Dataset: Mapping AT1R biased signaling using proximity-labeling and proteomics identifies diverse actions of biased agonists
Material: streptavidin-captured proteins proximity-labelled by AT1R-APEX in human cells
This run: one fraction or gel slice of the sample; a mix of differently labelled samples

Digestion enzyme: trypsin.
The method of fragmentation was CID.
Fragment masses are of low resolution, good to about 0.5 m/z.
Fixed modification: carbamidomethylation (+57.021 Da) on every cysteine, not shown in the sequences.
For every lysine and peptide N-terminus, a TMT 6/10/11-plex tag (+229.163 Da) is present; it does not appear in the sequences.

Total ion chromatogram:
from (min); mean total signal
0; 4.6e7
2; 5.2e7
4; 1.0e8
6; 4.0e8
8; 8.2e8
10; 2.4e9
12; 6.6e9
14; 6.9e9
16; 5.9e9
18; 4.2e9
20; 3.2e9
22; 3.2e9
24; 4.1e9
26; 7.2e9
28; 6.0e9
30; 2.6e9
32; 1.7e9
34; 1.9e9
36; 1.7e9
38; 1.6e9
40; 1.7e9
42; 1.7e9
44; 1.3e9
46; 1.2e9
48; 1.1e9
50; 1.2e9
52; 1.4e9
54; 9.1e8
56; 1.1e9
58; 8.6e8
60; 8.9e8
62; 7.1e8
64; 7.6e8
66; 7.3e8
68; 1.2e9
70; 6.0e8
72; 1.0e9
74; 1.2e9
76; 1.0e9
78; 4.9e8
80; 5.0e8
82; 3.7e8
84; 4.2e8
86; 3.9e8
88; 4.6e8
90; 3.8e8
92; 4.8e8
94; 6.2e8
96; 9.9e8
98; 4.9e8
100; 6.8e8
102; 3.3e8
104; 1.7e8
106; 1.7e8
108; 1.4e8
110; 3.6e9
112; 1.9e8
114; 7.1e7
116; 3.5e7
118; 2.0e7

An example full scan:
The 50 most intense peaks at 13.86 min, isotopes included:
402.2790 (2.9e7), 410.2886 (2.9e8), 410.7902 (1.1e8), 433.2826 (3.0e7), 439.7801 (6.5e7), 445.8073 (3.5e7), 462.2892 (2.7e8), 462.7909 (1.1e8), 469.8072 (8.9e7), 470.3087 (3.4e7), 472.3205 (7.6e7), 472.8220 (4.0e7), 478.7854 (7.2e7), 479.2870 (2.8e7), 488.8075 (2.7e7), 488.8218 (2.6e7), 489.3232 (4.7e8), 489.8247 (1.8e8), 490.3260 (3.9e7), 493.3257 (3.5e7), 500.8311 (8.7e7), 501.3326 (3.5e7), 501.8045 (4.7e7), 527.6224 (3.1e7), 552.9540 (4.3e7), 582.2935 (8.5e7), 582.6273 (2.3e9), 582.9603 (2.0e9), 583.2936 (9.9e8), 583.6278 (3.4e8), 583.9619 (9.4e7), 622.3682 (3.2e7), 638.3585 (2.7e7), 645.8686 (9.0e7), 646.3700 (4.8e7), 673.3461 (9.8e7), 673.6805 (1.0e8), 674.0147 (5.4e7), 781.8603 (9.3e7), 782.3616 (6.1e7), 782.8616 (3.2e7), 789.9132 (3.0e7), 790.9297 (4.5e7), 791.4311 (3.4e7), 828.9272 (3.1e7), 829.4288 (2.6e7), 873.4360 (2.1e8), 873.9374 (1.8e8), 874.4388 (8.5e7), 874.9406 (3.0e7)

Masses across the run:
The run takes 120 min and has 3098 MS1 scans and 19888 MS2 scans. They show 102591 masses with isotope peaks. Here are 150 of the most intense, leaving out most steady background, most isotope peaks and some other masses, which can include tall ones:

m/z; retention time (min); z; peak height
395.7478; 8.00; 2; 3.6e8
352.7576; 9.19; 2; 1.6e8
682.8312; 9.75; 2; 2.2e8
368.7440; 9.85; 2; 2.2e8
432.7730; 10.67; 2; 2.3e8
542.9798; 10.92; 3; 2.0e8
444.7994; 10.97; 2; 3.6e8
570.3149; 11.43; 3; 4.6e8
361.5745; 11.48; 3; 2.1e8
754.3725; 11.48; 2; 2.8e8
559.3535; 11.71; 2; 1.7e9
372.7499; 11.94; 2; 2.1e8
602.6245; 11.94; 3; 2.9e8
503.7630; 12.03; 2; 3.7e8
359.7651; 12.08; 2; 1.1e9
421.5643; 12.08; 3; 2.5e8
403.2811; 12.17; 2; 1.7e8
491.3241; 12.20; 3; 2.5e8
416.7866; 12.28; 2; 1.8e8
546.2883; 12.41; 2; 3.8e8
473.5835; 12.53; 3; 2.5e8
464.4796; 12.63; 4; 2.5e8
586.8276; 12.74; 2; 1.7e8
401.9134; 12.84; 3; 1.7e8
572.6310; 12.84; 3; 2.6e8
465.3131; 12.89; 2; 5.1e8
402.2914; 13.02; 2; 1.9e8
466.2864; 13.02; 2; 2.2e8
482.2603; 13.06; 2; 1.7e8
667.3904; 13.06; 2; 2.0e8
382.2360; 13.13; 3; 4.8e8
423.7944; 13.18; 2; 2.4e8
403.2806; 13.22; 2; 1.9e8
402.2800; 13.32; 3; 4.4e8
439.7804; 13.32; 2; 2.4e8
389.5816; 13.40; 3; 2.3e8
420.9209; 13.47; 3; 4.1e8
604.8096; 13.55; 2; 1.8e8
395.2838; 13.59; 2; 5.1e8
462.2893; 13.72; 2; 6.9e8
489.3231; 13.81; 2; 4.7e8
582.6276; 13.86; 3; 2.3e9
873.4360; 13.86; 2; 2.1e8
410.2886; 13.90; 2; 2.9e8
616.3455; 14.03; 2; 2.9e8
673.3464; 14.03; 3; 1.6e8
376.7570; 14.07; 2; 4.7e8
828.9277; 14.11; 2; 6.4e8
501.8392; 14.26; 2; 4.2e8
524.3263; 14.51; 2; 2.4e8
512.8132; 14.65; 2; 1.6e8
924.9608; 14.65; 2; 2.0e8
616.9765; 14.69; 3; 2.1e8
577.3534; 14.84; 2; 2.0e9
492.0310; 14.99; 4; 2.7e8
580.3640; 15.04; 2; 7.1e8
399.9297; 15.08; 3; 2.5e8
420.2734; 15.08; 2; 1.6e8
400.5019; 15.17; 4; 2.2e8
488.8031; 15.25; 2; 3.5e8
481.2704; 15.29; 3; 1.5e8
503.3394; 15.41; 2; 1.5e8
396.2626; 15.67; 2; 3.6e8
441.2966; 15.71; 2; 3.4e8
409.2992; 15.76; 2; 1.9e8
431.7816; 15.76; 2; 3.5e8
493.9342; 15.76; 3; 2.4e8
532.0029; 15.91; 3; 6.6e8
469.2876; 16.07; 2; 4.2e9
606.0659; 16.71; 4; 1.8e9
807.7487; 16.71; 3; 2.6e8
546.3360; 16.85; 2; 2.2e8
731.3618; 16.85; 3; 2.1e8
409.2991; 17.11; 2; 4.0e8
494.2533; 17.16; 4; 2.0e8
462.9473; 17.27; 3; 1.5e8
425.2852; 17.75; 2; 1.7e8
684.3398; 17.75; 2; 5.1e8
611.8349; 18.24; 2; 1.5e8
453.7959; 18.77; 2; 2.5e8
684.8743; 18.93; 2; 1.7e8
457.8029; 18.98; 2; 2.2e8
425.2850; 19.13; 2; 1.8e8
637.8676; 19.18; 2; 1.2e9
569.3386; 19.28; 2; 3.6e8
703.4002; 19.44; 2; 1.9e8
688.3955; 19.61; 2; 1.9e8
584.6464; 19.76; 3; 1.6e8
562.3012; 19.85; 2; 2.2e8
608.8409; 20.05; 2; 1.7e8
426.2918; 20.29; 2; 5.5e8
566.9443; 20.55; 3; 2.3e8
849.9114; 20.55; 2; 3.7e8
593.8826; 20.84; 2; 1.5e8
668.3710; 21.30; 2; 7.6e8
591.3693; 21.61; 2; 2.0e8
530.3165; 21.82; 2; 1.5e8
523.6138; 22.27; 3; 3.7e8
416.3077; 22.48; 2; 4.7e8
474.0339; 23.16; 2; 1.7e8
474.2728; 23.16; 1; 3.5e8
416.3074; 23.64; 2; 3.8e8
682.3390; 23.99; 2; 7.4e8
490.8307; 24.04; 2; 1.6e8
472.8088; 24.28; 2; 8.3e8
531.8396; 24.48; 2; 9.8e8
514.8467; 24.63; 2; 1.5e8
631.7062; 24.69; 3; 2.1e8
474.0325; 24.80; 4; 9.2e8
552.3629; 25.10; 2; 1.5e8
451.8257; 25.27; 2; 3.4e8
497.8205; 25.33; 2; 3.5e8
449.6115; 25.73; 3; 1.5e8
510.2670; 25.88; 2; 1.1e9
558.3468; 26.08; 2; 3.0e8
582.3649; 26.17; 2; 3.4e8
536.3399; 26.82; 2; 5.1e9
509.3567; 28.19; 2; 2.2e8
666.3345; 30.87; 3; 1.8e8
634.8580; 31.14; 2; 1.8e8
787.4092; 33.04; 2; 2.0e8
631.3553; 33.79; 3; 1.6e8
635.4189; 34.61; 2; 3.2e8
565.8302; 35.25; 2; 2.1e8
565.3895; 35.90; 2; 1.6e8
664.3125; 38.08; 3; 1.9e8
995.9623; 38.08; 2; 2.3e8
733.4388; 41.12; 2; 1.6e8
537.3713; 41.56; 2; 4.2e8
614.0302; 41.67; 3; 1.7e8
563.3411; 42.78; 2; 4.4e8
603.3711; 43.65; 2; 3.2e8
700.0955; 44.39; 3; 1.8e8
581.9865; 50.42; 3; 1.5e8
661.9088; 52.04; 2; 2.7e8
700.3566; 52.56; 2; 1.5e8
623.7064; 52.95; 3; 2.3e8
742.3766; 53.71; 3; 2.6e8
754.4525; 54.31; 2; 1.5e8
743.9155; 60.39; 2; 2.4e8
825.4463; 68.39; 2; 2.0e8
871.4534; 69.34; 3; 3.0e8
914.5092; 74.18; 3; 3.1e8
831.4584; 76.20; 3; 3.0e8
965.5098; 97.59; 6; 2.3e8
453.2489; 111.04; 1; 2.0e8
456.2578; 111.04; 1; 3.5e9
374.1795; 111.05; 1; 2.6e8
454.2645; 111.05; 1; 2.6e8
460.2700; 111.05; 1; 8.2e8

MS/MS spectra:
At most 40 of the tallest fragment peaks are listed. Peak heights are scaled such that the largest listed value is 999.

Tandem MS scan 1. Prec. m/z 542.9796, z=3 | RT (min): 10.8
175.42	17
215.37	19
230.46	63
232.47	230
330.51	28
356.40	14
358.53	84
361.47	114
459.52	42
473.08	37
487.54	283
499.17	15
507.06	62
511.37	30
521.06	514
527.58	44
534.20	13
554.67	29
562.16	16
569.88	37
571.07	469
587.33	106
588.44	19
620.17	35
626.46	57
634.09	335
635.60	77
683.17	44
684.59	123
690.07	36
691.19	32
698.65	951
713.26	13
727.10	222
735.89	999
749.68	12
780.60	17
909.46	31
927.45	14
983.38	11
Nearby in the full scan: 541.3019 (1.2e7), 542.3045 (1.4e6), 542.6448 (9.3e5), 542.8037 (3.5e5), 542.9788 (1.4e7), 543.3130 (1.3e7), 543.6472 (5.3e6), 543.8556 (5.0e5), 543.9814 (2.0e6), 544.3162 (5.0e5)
Top hit: QEPVKPEEGR
P(correct): 99%
Source protein: Transforming protein RhoA (RHOA, P61586)
Peak labels: b(8)++ = 698.65, b(5)++ = 521.06, y(8)++ = 571.07, b(7)++ = 634.09, b(2) = 487.54, y(2) = 232.47, b(9)++ = 727.10, y(3) = 361.47, y(5) = 587.33, b(1) = 358.53, y(9)++ = 635.60, a(2) = 459.52, y(6)++ = 473.08, a(1) = 330.51, y(5) 13C = 588.44

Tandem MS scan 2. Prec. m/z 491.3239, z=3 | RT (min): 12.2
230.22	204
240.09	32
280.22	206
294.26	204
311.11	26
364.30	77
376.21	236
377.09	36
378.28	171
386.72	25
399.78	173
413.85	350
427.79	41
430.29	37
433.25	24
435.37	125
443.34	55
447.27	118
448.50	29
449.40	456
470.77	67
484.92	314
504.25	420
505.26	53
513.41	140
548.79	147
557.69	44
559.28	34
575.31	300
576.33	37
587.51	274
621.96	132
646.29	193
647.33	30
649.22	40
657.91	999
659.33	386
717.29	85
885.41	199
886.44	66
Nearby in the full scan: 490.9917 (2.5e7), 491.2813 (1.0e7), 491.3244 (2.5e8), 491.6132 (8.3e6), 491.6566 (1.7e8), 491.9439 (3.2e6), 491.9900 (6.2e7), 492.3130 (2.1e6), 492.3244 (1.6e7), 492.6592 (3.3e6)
Top hit: KPAAAAGAK
P(correct): 99%
Source protein: Histone H1.4 (H1-4, P10412)
Peak labels: b(5)++ = 449.40, y(3) = 504.25, b(4)++ = 413.85, b(6)++ = 484.92, y(4) = 575.31, b(1) = 587.51, y(1) = 376.21, b(1)++ = 294.26, y(8) = 885.41, y(5) = 646.29, b(3)++ = 378.28, b(8)++ = 548.79, b(7)++ = 513.41, y(2) = 447.27, y(6) = 717.29, y(8) 13C = 886.44, y(8)++ = 443.34, y(3) 13C = 505.26, y(2)-NH3 = 430.29, y(4) 13C = 576.33, y(1) 13C = 377.09, a(1) = 559.28, y(5) 13C = 647.33

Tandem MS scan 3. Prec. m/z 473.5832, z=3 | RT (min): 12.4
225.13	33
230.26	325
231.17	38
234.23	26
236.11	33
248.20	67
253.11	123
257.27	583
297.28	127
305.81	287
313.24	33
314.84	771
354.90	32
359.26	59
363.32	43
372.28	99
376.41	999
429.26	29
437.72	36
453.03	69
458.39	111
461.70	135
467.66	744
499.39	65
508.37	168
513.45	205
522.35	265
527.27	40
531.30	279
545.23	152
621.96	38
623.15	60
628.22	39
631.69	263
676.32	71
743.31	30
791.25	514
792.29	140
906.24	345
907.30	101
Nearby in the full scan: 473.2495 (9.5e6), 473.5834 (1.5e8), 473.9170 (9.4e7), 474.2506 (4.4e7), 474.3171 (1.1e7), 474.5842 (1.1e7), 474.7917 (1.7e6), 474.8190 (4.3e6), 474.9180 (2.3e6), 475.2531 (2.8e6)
Top hit: EVSMDDHK
P(correct): 99%
Source protein: Sodium/potassium-transporting ATPase subunit alpha-1 (ATP1A1, P05023)
Peak labels: y(1) = 376.41, y(3)++ = 314.84, prec-H2O+++ = 467.66, y(2)++ = 257.27, b(5) = 791.25, b(6) = 906.24, b(7)++ = 522.35, y(2) or b(7)-H2O++ = 513.45, b(3) = 545.23, b(5) 13C = 792.29, b(2) = 458.39, b(6) 13C = 907.30, y(4)++ = 372.28, b(4) = 676.32, y(4)-H2O++ = 363.32, b(3)-H2O = 527.27, y(3) = 628.22, y(5)++ = 437.72, y(4) = 743.31

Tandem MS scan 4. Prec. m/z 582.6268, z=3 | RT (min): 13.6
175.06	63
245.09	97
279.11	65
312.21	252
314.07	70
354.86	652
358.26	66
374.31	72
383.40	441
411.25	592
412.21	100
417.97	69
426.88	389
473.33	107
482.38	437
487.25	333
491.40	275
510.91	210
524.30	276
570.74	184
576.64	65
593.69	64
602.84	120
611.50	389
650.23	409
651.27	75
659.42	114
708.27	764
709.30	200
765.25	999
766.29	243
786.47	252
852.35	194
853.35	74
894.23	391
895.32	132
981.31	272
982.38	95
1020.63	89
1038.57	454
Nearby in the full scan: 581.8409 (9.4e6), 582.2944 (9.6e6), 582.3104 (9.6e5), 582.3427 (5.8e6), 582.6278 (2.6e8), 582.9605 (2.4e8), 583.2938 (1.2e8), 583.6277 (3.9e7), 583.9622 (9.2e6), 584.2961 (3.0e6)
Top hit: QEYDESGPSIVHR
P(correct): 99%
Source protein: Actin, cytoplasmic 1 (ACTB, P60709) (or a close relative)
Peak labels: b(4) or y(7) = 765.25, y(6) = 708.27, y(6)++ = 354.86, y(3) = 411.25, b(7) = 1038.57, y(7)++ = 383.40, b(6)-H2O++ or y(9)-H2O++ = 482.38, b(3) = 650.23, b(5) = 894.23, y(8)++ = 426.88, y(5) or b(9)++ = 611.50, b(2) = 487.25, y(4) = 524.30, y(9)++ or b(6)++ = 491.40, b(6) or y(9) = 981.31, y(2) = 312.21, b(12)++ = 786.47, b(7)-H2O++ = 510.91, y(6) 13C = 709.30, y(8) = 852.35, b(5) 13C = 895.32, b(9)-H2O++ = 602.84, b(10)-H2O++ = 659.42, y(3) 13C = 412.21, b(3) 13C = 651.27, y(8) 13C = 853.35, y(7)-H2O++ = 374.31, b(1) = 358.26, prec-H2O+++ = 576.64, y(1) = 175.06

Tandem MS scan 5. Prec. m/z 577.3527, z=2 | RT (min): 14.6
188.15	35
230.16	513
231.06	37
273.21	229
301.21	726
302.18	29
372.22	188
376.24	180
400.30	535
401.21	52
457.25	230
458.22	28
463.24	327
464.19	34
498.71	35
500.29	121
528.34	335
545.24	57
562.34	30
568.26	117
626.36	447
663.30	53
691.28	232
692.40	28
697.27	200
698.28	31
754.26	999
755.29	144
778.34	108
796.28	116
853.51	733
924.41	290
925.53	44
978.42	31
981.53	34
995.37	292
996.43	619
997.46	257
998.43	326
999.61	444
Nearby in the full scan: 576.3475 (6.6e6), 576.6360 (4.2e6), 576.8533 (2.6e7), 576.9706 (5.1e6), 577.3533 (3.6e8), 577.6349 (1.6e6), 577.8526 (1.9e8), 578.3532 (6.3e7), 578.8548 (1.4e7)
Top hit: AVGAYSK
P(correct): 99%
Source protein: Protease 1 (P15636, Achromobacter lyticus), a common contaminant
Peak labels: y(5) = 754.26, y(6) = 853.51, b(1) = 301.21, b(2) = 400.30, y(3) = 626.36, b(4) = 528.34, y(2) = 463.24, b(5) = 691.28, b(3) = 457.25, a(1) = 273.21, y(4) = 697.27, a(2) = 372.22, y(1) = 376.24, y(5) 13C = 755.29, a(4) = 500.29, prec-H2O++ = 568.26, b(6) = 778.34, a(5) = 663.30, b(2) 13C = 401.21, y(2) 13C = 464.19, y(4) 13C = 698.28, b(5) 13C = 692.40, b(3) 13C = 458.22

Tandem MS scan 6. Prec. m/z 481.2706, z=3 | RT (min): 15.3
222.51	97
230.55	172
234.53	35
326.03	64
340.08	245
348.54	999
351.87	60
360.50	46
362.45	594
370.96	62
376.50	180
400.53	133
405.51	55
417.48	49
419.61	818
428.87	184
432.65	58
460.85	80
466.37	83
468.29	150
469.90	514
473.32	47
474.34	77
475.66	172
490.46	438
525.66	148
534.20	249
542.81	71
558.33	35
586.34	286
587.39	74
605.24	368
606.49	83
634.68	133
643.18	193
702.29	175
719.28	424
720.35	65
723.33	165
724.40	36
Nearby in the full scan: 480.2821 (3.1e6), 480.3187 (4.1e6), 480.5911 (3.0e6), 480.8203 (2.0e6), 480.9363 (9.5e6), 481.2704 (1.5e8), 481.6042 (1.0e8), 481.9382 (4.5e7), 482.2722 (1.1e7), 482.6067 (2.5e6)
Top hit: GIWHNDNK
P(correct): 99%
Source protein: Creatine kinase B-type (CKB, P12277) (or a close relative)
Peak labels: y(6)+++ = 348.54, b(5)++ = 419.61, b(4)++ = 362.45, y(2) = 490.46, y(4) = 719.28, y(3) = 605.24, b(3) = 586.34, b(7)++ = 534.20, y(5)++ = 428.87, y(1) = 376.50, prec-H2O+++ = 475.66, b(4) = 723.33, y(4) 13C = 720.35, y(2)-NH3 = 473.32, y(4)++ = 360.50, b(4) 13C = 724.40, a(3) = 558.33

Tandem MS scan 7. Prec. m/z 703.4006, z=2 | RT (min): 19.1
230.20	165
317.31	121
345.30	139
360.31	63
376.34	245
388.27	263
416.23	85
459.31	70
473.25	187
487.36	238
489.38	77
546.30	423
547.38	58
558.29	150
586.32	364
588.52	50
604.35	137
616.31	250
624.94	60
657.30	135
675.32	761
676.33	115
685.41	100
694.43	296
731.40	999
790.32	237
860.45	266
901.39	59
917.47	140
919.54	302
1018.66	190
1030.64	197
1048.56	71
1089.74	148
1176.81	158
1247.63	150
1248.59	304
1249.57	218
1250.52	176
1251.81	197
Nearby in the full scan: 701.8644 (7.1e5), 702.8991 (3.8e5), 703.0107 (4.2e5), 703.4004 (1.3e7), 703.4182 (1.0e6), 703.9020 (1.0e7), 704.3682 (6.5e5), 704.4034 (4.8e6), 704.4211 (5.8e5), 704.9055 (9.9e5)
Top hit: SAVEDEGLK
P(correct): 99%
Source protein: Heat shock 70 kDa protein 1A (HSPA1A, P0DMV8)
Peak labels: b(5) = 731.40, y(4) = 675.32, y(3) = 546.30, y(6) = 919.54, prec-H2O++ = 694.43, b(6) = 860.45, b(2) = 388.27, b(4) = 616.31, y(1) = 376.34, b(3) = 487.36, y(5) = 790.32, b(8) = 1030.64, y(7) = 1018.66, y(8) = 1089.74, b(7) = 917.47, b(1) = 317.31, y(4) 13C = 676.33, y(2) = 489.38, a(3) = 459.31, a(2) = 360.31, y(6)-H2O = 901.39, y(3) 13C = 547.38, a(4) = 588.52

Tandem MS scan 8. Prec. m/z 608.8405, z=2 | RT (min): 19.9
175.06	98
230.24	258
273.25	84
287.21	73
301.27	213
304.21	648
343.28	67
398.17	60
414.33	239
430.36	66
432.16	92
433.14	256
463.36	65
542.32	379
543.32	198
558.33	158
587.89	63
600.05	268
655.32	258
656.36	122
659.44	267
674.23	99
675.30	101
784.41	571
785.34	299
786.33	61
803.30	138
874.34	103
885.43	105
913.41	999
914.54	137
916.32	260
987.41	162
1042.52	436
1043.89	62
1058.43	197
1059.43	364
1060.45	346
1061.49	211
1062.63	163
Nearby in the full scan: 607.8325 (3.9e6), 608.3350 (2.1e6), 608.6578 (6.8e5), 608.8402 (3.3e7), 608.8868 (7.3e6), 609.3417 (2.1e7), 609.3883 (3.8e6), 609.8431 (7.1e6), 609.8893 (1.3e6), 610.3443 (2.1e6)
Top hit: ALQLEEER
P(correct): 95%
Source protein: Ezrin (EZR, P15311)
Peak labels: b(6) = 913.41, y(2) = 304.21, b(5) = 784.41, b(7) = 1042.52, b(3) = 542.32, b(5) 13C = 785.34, prec-H2O++ = 600.05, y(7) = 916.32, b(4) = 655.32, y(3) = 433.14, b(2) = 414.33, b(1) = 301.27, y(6) = 803.30, b(6) 13C = 914.54, b(4) 13C = 656.36, a(6) = 885.43, y(5) = 675.30, y(1) = 175.06, a(1) = 273.25, y(2)-NH3 = 287.21

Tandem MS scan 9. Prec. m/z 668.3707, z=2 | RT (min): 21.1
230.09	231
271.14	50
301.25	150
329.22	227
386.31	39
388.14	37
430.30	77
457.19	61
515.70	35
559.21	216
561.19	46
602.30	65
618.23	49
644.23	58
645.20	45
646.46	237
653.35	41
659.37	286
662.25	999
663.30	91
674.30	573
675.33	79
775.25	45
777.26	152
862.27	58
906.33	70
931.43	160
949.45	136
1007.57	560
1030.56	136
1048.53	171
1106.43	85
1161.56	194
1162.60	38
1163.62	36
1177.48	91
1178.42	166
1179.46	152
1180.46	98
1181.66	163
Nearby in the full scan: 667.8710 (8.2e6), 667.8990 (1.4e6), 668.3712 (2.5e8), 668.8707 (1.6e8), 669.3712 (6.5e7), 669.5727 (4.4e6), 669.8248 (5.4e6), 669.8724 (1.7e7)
Top hit: VTEDTSSVLR
P(correct): 99%
Source protein: Propionyl-CoA carboxylase alpha chain, mitochondrial (PCCA, P05165)
Peak labels: y(6) = 662.25, b(4) = 674.30, y(9) = 1007.57, prec-H2O++ = 659.37, a(4) = 646.46, b(1) = 329.22, b(3) = 559.21, b(9) = 1161.56, b(8) = 1048.53, b(7)-H2O = 931.43, y(7) = 777.26, a(1) = 301.25, b(7) = 949.45, b(8)-H2O = 1030.56, y(6) 13C = 663.30, b(4) 13C = 675.33, b(2) = 430.30, y(8) = 906.33, y(4)-NH3 = 457.19, y(6)-H2O = 644.23, b(6) = 862.27, y(2)-NH3 = 271.14, y(5) = 561.19, b(5) = 775.25, b(9) 13C = 1162.60

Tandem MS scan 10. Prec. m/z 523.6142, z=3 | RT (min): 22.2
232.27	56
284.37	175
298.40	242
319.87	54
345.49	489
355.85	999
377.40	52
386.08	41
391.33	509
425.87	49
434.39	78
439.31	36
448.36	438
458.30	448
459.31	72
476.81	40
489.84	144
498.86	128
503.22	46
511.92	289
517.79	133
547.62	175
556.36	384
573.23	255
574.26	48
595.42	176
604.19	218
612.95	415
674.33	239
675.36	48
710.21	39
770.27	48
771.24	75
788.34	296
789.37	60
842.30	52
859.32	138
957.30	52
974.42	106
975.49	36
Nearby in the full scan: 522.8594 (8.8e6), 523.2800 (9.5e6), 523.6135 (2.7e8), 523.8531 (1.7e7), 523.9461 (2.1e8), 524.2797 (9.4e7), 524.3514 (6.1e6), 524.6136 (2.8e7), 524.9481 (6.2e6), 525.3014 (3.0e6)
Top hit: DLHDANTDLIGR
P(correct): 99%
Source protein: Monocarboxylate transporter 1 (SLC16A1, P53985)
Peak labels: b(4)++ = 355.85, b(5)++ = 391.33, y(3) = 345.49, y(4) or b(2) = 458.30, b(6)++ = 448.36, y(11)++ or b(9)++ = 612.95, y(10)++ or b(8)++ = 556.36, y(7) = 788.34, y(5) = 573.23, b(3)++ = 298.40, y(6) = 674.33, b(3) = 595.42, b(7)-H2O++ = 489.84, y(8) = 859.32, prec-H2O+++ = 517.79, b(7)++ = 498.86, y(9) = 974.42, y(7) 13C = 789.37, y(2) = 232.27, y(6) 13C = 675.36, y(5) 13C = 574.26, b(4) = 710.21, b(6)-H2O++ = 439.31, y(9) 13C = 975.49

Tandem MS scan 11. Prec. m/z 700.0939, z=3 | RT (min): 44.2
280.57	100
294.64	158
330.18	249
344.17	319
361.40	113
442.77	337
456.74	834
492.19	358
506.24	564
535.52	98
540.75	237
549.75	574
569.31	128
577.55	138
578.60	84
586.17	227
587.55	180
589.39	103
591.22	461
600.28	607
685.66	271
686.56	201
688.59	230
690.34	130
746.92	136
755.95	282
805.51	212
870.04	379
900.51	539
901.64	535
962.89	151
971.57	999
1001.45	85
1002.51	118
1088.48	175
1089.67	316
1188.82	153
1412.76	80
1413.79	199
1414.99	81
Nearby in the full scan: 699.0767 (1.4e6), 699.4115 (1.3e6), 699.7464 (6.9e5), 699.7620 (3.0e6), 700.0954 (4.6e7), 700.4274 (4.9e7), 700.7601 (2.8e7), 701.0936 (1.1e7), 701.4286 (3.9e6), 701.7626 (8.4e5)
Top hit: KVPQVSTPTLVEVSR
P(correct): 99%
Source protein: Albumin (ALB, P02769, Bos taurus), a common contaminant
Peak labels: b(4)++ = 456.74, b(7)++ = 600.28, b(6)++ = 549.75, b(5)++ = 506.24, y(8) = 900.51, b(2)++ or y(3)-NH3 = 344.17, b(10)++ = 755.95, b(11)++ = 805.51, b(1) = 587.55, y(10) = 1088.48, b(1)++ = 294.64, b(14)++ = 962.89, b(9)-H2O++ or b(9)-NH3++ = 690.34, y(3) = 361.40, y(5) = 589.39, y(9) = 1001.45, y(13) = 1412.76

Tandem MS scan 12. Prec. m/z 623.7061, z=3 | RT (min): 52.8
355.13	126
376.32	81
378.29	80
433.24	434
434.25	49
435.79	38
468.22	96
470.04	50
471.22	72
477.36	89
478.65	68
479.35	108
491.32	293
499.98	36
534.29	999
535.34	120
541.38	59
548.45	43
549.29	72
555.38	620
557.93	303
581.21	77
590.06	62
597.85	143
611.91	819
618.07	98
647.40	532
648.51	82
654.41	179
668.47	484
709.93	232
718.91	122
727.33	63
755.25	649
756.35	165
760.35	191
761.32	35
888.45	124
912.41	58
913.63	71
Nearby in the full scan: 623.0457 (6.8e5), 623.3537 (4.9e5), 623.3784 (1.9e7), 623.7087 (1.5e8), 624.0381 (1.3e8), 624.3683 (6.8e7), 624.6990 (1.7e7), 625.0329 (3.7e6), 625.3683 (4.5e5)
Top hit: QLFHPEQLITGK
P(correct): 80%
Next best: QIFHPEQLITGK 20%
Mass alone cannot separate the I and L versions.
Source protein: Tubulin alpha-1B chain (TUBA1B, P68363) (or a close relative)
Peak labels (top candidate): y(3) = 534.29, b(8)++ = 611.91, b(4) = 755.25, b(7)++ = 555.38, y(4) = 647.40, b(9)++ = 668.47, y(2) = 433.24, y(8)++ = 557.93, b(6)++ = 491.32, b(10)-H2O++ = 709.93, y(5) = 760.35, y(6) = 888.45, b(10)++ = 718.91, y(3) 13C = 535.34, y(4) 13C = 648.51, y(1) = 376.32, b(4)++ = 378.29, b(2) = 471.22, a(4) = 727.33, y(2) 13C = 434.25, y(6)-H2O++ = 435.79, y(5) 13C = 761.32

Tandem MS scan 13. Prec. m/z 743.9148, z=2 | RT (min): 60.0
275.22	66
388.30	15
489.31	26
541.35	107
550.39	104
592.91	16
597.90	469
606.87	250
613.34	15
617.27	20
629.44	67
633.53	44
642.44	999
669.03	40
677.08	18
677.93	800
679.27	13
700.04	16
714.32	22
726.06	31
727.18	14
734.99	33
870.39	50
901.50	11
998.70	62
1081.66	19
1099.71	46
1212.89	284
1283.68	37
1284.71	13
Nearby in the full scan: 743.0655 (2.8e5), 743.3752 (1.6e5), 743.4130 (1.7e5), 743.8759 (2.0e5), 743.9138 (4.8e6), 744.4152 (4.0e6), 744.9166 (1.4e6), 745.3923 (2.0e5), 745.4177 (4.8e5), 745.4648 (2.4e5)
Top hit: VNWIQQTIAAN
P(correct): 90%
Source protein: Trypsin (P00761, Sus scrofa), a common contaminant
Peak labels: b(8) = 1212.89, b(3) = 629.44, y(3) = 275.22, b(6) = 998.70, b(7) = 1099.71, b(9) = 1283.68, prec-H2O++ = 734.99, y(5) = 489.31, b(7)-H2O = 1081.66, y(4) = 388.30, b(9) 13C = 1284.71

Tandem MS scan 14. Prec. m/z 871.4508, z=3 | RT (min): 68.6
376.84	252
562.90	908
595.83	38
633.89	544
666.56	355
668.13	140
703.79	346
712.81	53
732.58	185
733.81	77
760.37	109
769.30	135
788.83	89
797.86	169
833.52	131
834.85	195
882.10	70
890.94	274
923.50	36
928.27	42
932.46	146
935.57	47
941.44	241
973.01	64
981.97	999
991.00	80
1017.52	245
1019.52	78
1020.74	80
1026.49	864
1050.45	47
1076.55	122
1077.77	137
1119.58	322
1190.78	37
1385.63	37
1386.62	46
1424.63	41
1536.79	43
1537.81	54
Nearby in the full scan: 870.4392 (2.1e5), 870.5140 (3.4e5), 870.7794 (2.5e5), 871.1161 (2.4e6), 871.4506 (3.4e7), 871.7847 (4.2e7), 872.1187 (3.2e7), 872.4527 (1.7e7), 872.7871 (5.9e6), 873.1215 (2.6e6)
Top hit: YDSAPATDGSGTALGWTVAWK
P(correct): 99%
Source protein: Streptavidin (P22629, Streptomyces avidinii), a common contaminant
Peak labels: b(18)-H2O++ = 981.97, b(19)++ = 1026.49, y(3) = 633.89, b(4) = 666.56, b(13)-H2O++ = 703.79, b(17)++ = 941.44, y(4) = 732.58, b(15)++ = 797.86, b(12)-H2O++ = 668.13, b(14)++ = 769.30, y(5) = 833.52, y(7) = 1076.55, b(15)-H2O++ = 788.83, y(6) = 1019.52, b(13)++ = 712.81, b(8) = 1050.45, b(7) = 935.57, b(14) = 1536.79

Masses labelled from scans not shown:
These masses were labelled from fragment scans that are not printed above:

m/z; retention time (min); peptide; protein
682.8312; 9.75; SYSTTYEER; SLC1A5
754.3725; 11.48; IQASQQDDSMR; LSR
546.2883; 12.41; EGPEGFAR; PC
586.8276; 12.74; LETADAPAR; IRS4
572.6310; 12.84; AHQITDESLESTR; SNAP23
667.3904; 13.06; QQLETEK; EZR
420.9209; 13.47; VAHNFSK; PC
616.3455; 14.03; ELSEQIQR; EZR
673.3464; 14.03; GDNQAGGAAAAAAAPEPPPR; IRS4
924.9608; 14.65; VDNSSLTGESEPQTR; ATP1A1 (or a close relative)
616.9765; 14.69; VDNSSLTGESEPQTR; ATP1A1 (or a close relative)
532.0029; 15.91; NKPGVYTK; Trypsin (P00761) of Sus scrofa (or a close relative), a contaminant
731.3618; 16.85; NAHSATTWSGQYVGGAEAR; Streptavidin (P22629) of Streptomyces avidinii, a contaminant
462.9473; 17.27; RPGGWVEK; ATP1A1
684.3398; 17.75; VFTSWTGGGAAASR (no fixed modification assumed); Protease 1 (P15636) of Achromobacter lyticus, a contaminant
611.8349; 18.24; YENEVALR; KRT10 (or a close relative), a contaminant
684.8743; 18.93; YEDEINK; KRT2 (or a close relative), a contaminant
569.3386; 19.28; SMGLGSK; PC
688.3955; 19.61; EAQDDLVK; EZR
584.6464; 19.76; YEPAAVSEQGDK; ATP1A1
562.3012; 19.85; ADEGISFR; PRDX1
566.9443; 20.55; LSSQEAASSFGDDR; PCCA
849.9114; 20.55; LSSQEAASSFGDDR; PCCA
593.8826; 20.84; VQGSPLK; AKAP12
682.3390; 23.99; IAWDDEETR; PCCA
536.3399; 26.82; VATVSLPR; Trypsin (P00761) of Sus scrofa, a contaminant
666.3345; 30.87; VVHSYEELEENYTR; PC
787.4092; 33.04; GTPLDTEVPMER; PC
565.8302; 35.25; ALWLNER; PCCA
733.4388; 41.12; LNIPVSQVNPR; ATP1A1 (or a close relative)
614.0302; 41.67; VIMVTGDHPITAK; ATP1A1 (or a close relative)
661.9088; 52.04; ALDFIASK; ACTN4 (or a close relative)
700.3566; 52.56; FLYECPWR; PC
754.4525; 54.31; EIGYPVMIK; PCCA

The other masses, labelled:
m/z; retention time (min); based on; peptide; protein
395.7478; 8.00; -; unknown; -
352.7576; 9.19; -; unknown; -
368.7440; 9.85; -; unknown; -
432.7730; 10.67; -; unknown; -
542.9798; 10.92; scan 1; QEPVKPEEGR; RHOA
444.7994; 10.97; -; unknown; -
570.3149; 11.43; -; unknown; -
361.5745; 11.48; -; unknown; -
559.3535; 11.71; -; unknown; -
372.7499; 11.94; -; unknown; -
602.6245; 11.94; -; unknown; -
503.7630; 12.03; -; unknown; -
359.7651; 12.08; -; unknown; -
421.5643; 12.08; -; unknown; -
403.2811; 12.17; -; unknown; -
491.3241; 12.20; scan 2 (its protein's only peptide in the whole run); KPAAAAGAK; H1-4 (rests on one peptide)
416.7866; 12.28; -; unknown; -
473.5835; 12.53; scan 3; EVSMDDHK; ATP1A1
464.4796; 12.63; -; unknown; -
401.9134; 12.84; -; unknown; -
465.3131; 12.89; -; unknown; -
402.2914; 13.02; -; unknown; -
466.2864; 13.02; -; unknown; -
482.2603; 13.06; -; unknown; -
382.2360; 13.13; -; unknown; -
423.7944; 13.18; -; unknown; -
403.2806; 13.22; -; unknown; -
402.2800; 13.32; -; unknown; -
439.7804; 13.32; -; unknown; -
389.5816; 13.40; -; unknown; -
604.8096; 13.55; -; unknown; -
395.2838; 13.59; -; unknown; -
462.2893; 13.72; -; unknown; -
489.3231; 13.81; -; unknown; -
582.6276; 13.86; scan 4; QEYDESGPSIVHR; ACTB (or a close relative)
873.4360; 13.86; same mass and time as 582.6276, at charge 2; QEYDESGPSIVHR; ACTB (or a close relative)
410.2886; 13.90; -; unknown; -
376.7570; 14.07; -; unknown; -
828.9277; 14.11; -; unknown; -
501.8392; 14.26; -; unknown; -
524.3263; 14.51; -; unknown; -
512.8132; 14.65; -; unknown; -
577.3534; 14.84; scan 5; AVGAYSK; Protease 1 (P15636) of Achromobacter lyticus, a contaminant
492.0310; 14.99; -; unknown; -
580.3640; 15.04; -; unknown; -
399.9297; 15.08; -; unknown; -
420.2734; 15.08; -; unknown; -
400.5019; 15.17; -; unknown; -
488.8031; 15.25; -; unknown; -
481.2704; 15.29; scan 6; GIWHNDNK; CKB (or a close relative)
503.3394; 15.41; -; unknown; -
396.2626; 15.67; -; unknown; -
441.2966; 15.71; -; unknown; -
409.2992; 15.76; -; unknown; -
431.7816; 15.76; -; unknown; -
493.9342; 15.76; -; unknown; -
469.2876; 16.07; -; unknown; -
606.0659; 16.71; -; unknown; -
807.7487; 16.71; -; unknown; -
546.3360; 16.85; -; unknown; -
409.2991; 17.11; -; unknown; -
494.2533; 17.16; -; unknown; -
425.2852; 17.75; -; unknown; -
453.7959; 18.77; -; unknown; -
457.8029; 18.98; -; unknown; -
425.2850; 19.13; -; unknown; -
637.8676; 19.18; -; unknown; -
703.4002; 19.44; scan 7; SAVEDEGLK; HSPA1A
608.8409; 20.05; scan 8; ALQLEEER; EZR
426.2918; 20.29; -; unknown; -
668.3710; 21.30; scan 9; VTEDTSSVLR; PCCA
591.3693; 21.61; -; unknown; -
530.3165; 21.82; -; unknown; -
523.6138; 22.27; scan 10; DLHDANTDLIGR; SLC16A1
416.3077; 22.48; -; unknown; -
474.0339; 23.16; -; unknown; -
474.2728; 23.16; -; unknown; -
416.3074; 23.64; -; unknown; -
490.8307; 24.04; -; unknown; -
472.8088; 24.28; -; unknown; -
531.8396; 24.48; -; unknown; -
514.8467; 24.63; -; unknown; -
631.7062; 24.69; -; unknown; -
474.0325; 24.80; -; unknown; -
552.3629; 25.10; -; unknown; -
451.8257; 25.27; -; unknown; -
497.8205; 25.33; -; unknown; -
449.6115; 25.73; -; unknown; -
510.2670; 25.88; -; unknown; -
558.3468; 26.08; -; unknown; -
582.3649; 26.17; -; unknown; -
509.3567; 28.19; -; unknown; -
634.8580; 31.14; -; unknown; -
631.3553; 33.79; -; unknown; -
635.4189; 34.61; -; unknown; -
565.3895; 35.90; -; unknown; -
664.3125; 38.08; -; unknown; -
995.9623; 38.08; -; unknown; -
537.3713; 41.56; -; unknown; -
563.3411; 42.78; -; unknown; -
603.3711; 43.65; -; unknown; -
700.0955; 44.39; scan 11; KVPQVSTPTLVEVSR; ALB of Bos taurus, a contaminant
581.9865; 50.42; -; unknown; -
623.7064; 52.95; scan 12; QLFHPEQLITGK (I or L uncertain); TUBA1B (or a close relative)
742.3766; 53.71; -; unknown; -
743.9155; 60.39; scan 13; VNWIQQTIAAN; Trypsin (P00761) of Sus scrofa, a contaminant
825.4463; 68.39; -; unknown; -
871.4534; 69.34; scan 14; YDSAPATDGSGTALGWTVAWK; Streptavidin (P22629) of Streptomyces avidinii, a contaminant
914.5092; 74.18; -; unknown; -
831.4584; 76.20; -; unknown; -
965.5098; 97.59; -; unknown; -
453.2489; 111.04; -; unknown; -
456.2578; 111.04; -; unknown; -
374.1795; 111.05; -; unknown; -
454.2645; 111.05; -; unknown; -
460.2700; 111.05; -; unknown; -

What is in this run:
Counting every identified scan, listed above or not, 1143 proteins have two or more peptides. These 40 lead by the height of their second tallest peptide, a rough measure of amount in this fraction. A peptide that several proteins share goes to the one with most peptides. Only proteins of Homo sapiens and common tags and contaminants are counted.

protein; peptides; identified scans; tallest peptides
Actin, cytoplasmic 1 (ACTB, P60709); 29; 43; 2.3e9 8.2e8 7.9e8
Propionyl-CoA carboxylase alpha chain, mitochondrial (PCCA, P05165); 53; 97; 7.6e8 7.4e8 3.7e8
Trypsin (P00761, Sus scrofa), a common contaminant; 15; 57; 5.1e9 6.6e8 2.4e8
Protease 1 (P15636, Achromobacter lyticus), a common contaminant; 34; 47; 2.0e9 5.1e8 6.4e7
Pyruvate carboxylase, mitochondrial (PC, P11498); 71; 124; 4.1e8 3.8e8 3.6e8
Streptavidin (P22629, Streptomyces avidinii), a common contaminant; 26; 61; 3.0e8 2.1e8 1.4e8
Sodium/potassium-transporting ATPase subunit alpha-1 (ATP1A1, P05023); 41; 53; 2.5e8 2.0e8 1.7e8
Ezrin (EZR, P15311); 21; 27; 2.9e8 2.0e8 1.9e8
Heat shock 70 kDa protein 1A (HSPA1A, P0DMV8); 30; 37; 2.7e8 1.9e8 5.3e7
Insulin receptor substrate 4 (IRS4, O14654); 47; 56; 1.7e8 1.6e8 1.3e8
Peroxiredoxin-1 (PRDX1, Q06830); 12; 13; 2.2e8 1.4e8 4.3e7
Alpha-actinin-4 (ACTN4, O43707); 51; 56; 2.7e8 1.3e8 1.2e8
Lipolysis-stimulated lipoprotein receptor (LSR, Q86X29); 17; 22; 2.8e8 1.2e8 8.4e7
Neutral amino acid transporter B(0) (SLC1A5, Q15758); 5; 6; 2.2e8 1.2e8 8.9e7
Tubulin alpha-1B chain (TUBA1B, P68363) (or a close relative); 18; 23; 2.3e8 1.1e8 8.4e7
Keratin, type II cytoskeletal 1 (KRT1, P04264), a common contaminant; 16; 20; 1.2e8 9.6e7 4.4e7
Histone H1.2 (H1-2, P16403); 5; 5; 1.8e8 9.6e7 5.0e7
Acetyl-CoA carboxylase 1 (ACACA, Q13085); 94; 104; 1.3e8 9.5e7 9.0e7
Albumin (ALB, P02769, Bos taurus), a common contaminant; 20; 20; 1.8e8 8.9e7 7.1e7
Monocarboxylate transporter 1 (SLC16A1, P53985); 4; 6; 3.7e8 8.6e7 2.6e7
Keratin, type I cytoskeletal 10 (KRT10, P13645), a common contaminant; 24; 28; 1.5e8 8.4e7 7.2e7
Filamin-A (FLNA, P21333); 60; 65; 8.6e7 8.0e7 6.7e7
Peroxiredoxin-2 (PRDX2, P32119); 7; 7; 1.1e8 8.0e7 7.4e7
Keratin, type II cytoskeletal 2 epidermal (KRT2, P35908), a common contaminant; 17; 17; 1.7e8 7.8e7 7.4e7
Band 4.1-like protein 2 (EPB41L2, O43491); 17; 19; 1.0e8 7.5e7 7.1e7
Heat shock cognate 71 kDa protein (HSPA8, P11142); 15; 18; 1.4e8 7.1e7 4.5e7
Clathrin light chain A (CLTA, P09496); 2; 2; 8.0e7 7.0e7
Clathrin heavy chain 1 (CLTC, Q00610); 69; 85; 8.2e7 6.5e7 4.8e7
Catenin delta-1 (CTNND1, O60716); 30; 32; 1.4e8 6.5e7 6.4e7
Annexin A2 (ANXA2, P07355); 8; 8; 7.9e7 6.2e7 2.4e7
Methylcrotonoyl-CoA carboxylase subunit alpha, mitochondrial (MCCC1, Q96RQ3); 18; 20; 1.0e8 6.1e7 4.0e7
Src substrate cortactin (CTTN, Q14247); 15; 17; 7.1e7 6.1e7 2.1e7
Catenin beta-1 (CTNNB1, P35222); 21; 26; 7.3e7 5.6e7 5.4e7
Ras GTPase-activating-like protein IQGAP1 (IQGAP1, P46940); 39; 48; 9.7e7 5.5e7 4.3e7
Plastin-3 (PLS3, P13797); 24; 25; 7.1e7 5.2e7 4.3e7
Histone H2AX (H2AX, P16104) (or a close relative); 3; 3; 6.5e7 5.2e7 3.6e5
Disks large homolog 1 (DLG1, Q12959); 15; 15; 6.2e7 5.0e7 1.2e7
Myristoylated alanine-rich C-kinase substrate (MARCKS, P29966); 10; 12; 8.5e7 4.8e7 3.3e7
Transforming protein RhoA (RHOA, P61586); 3; 3; 2.0e8 4.6e7 2.0e6
Unconventional myosin-Ib (MYO1B, O43795); 30; 30; 8.9e7 4.5e7 1.9e7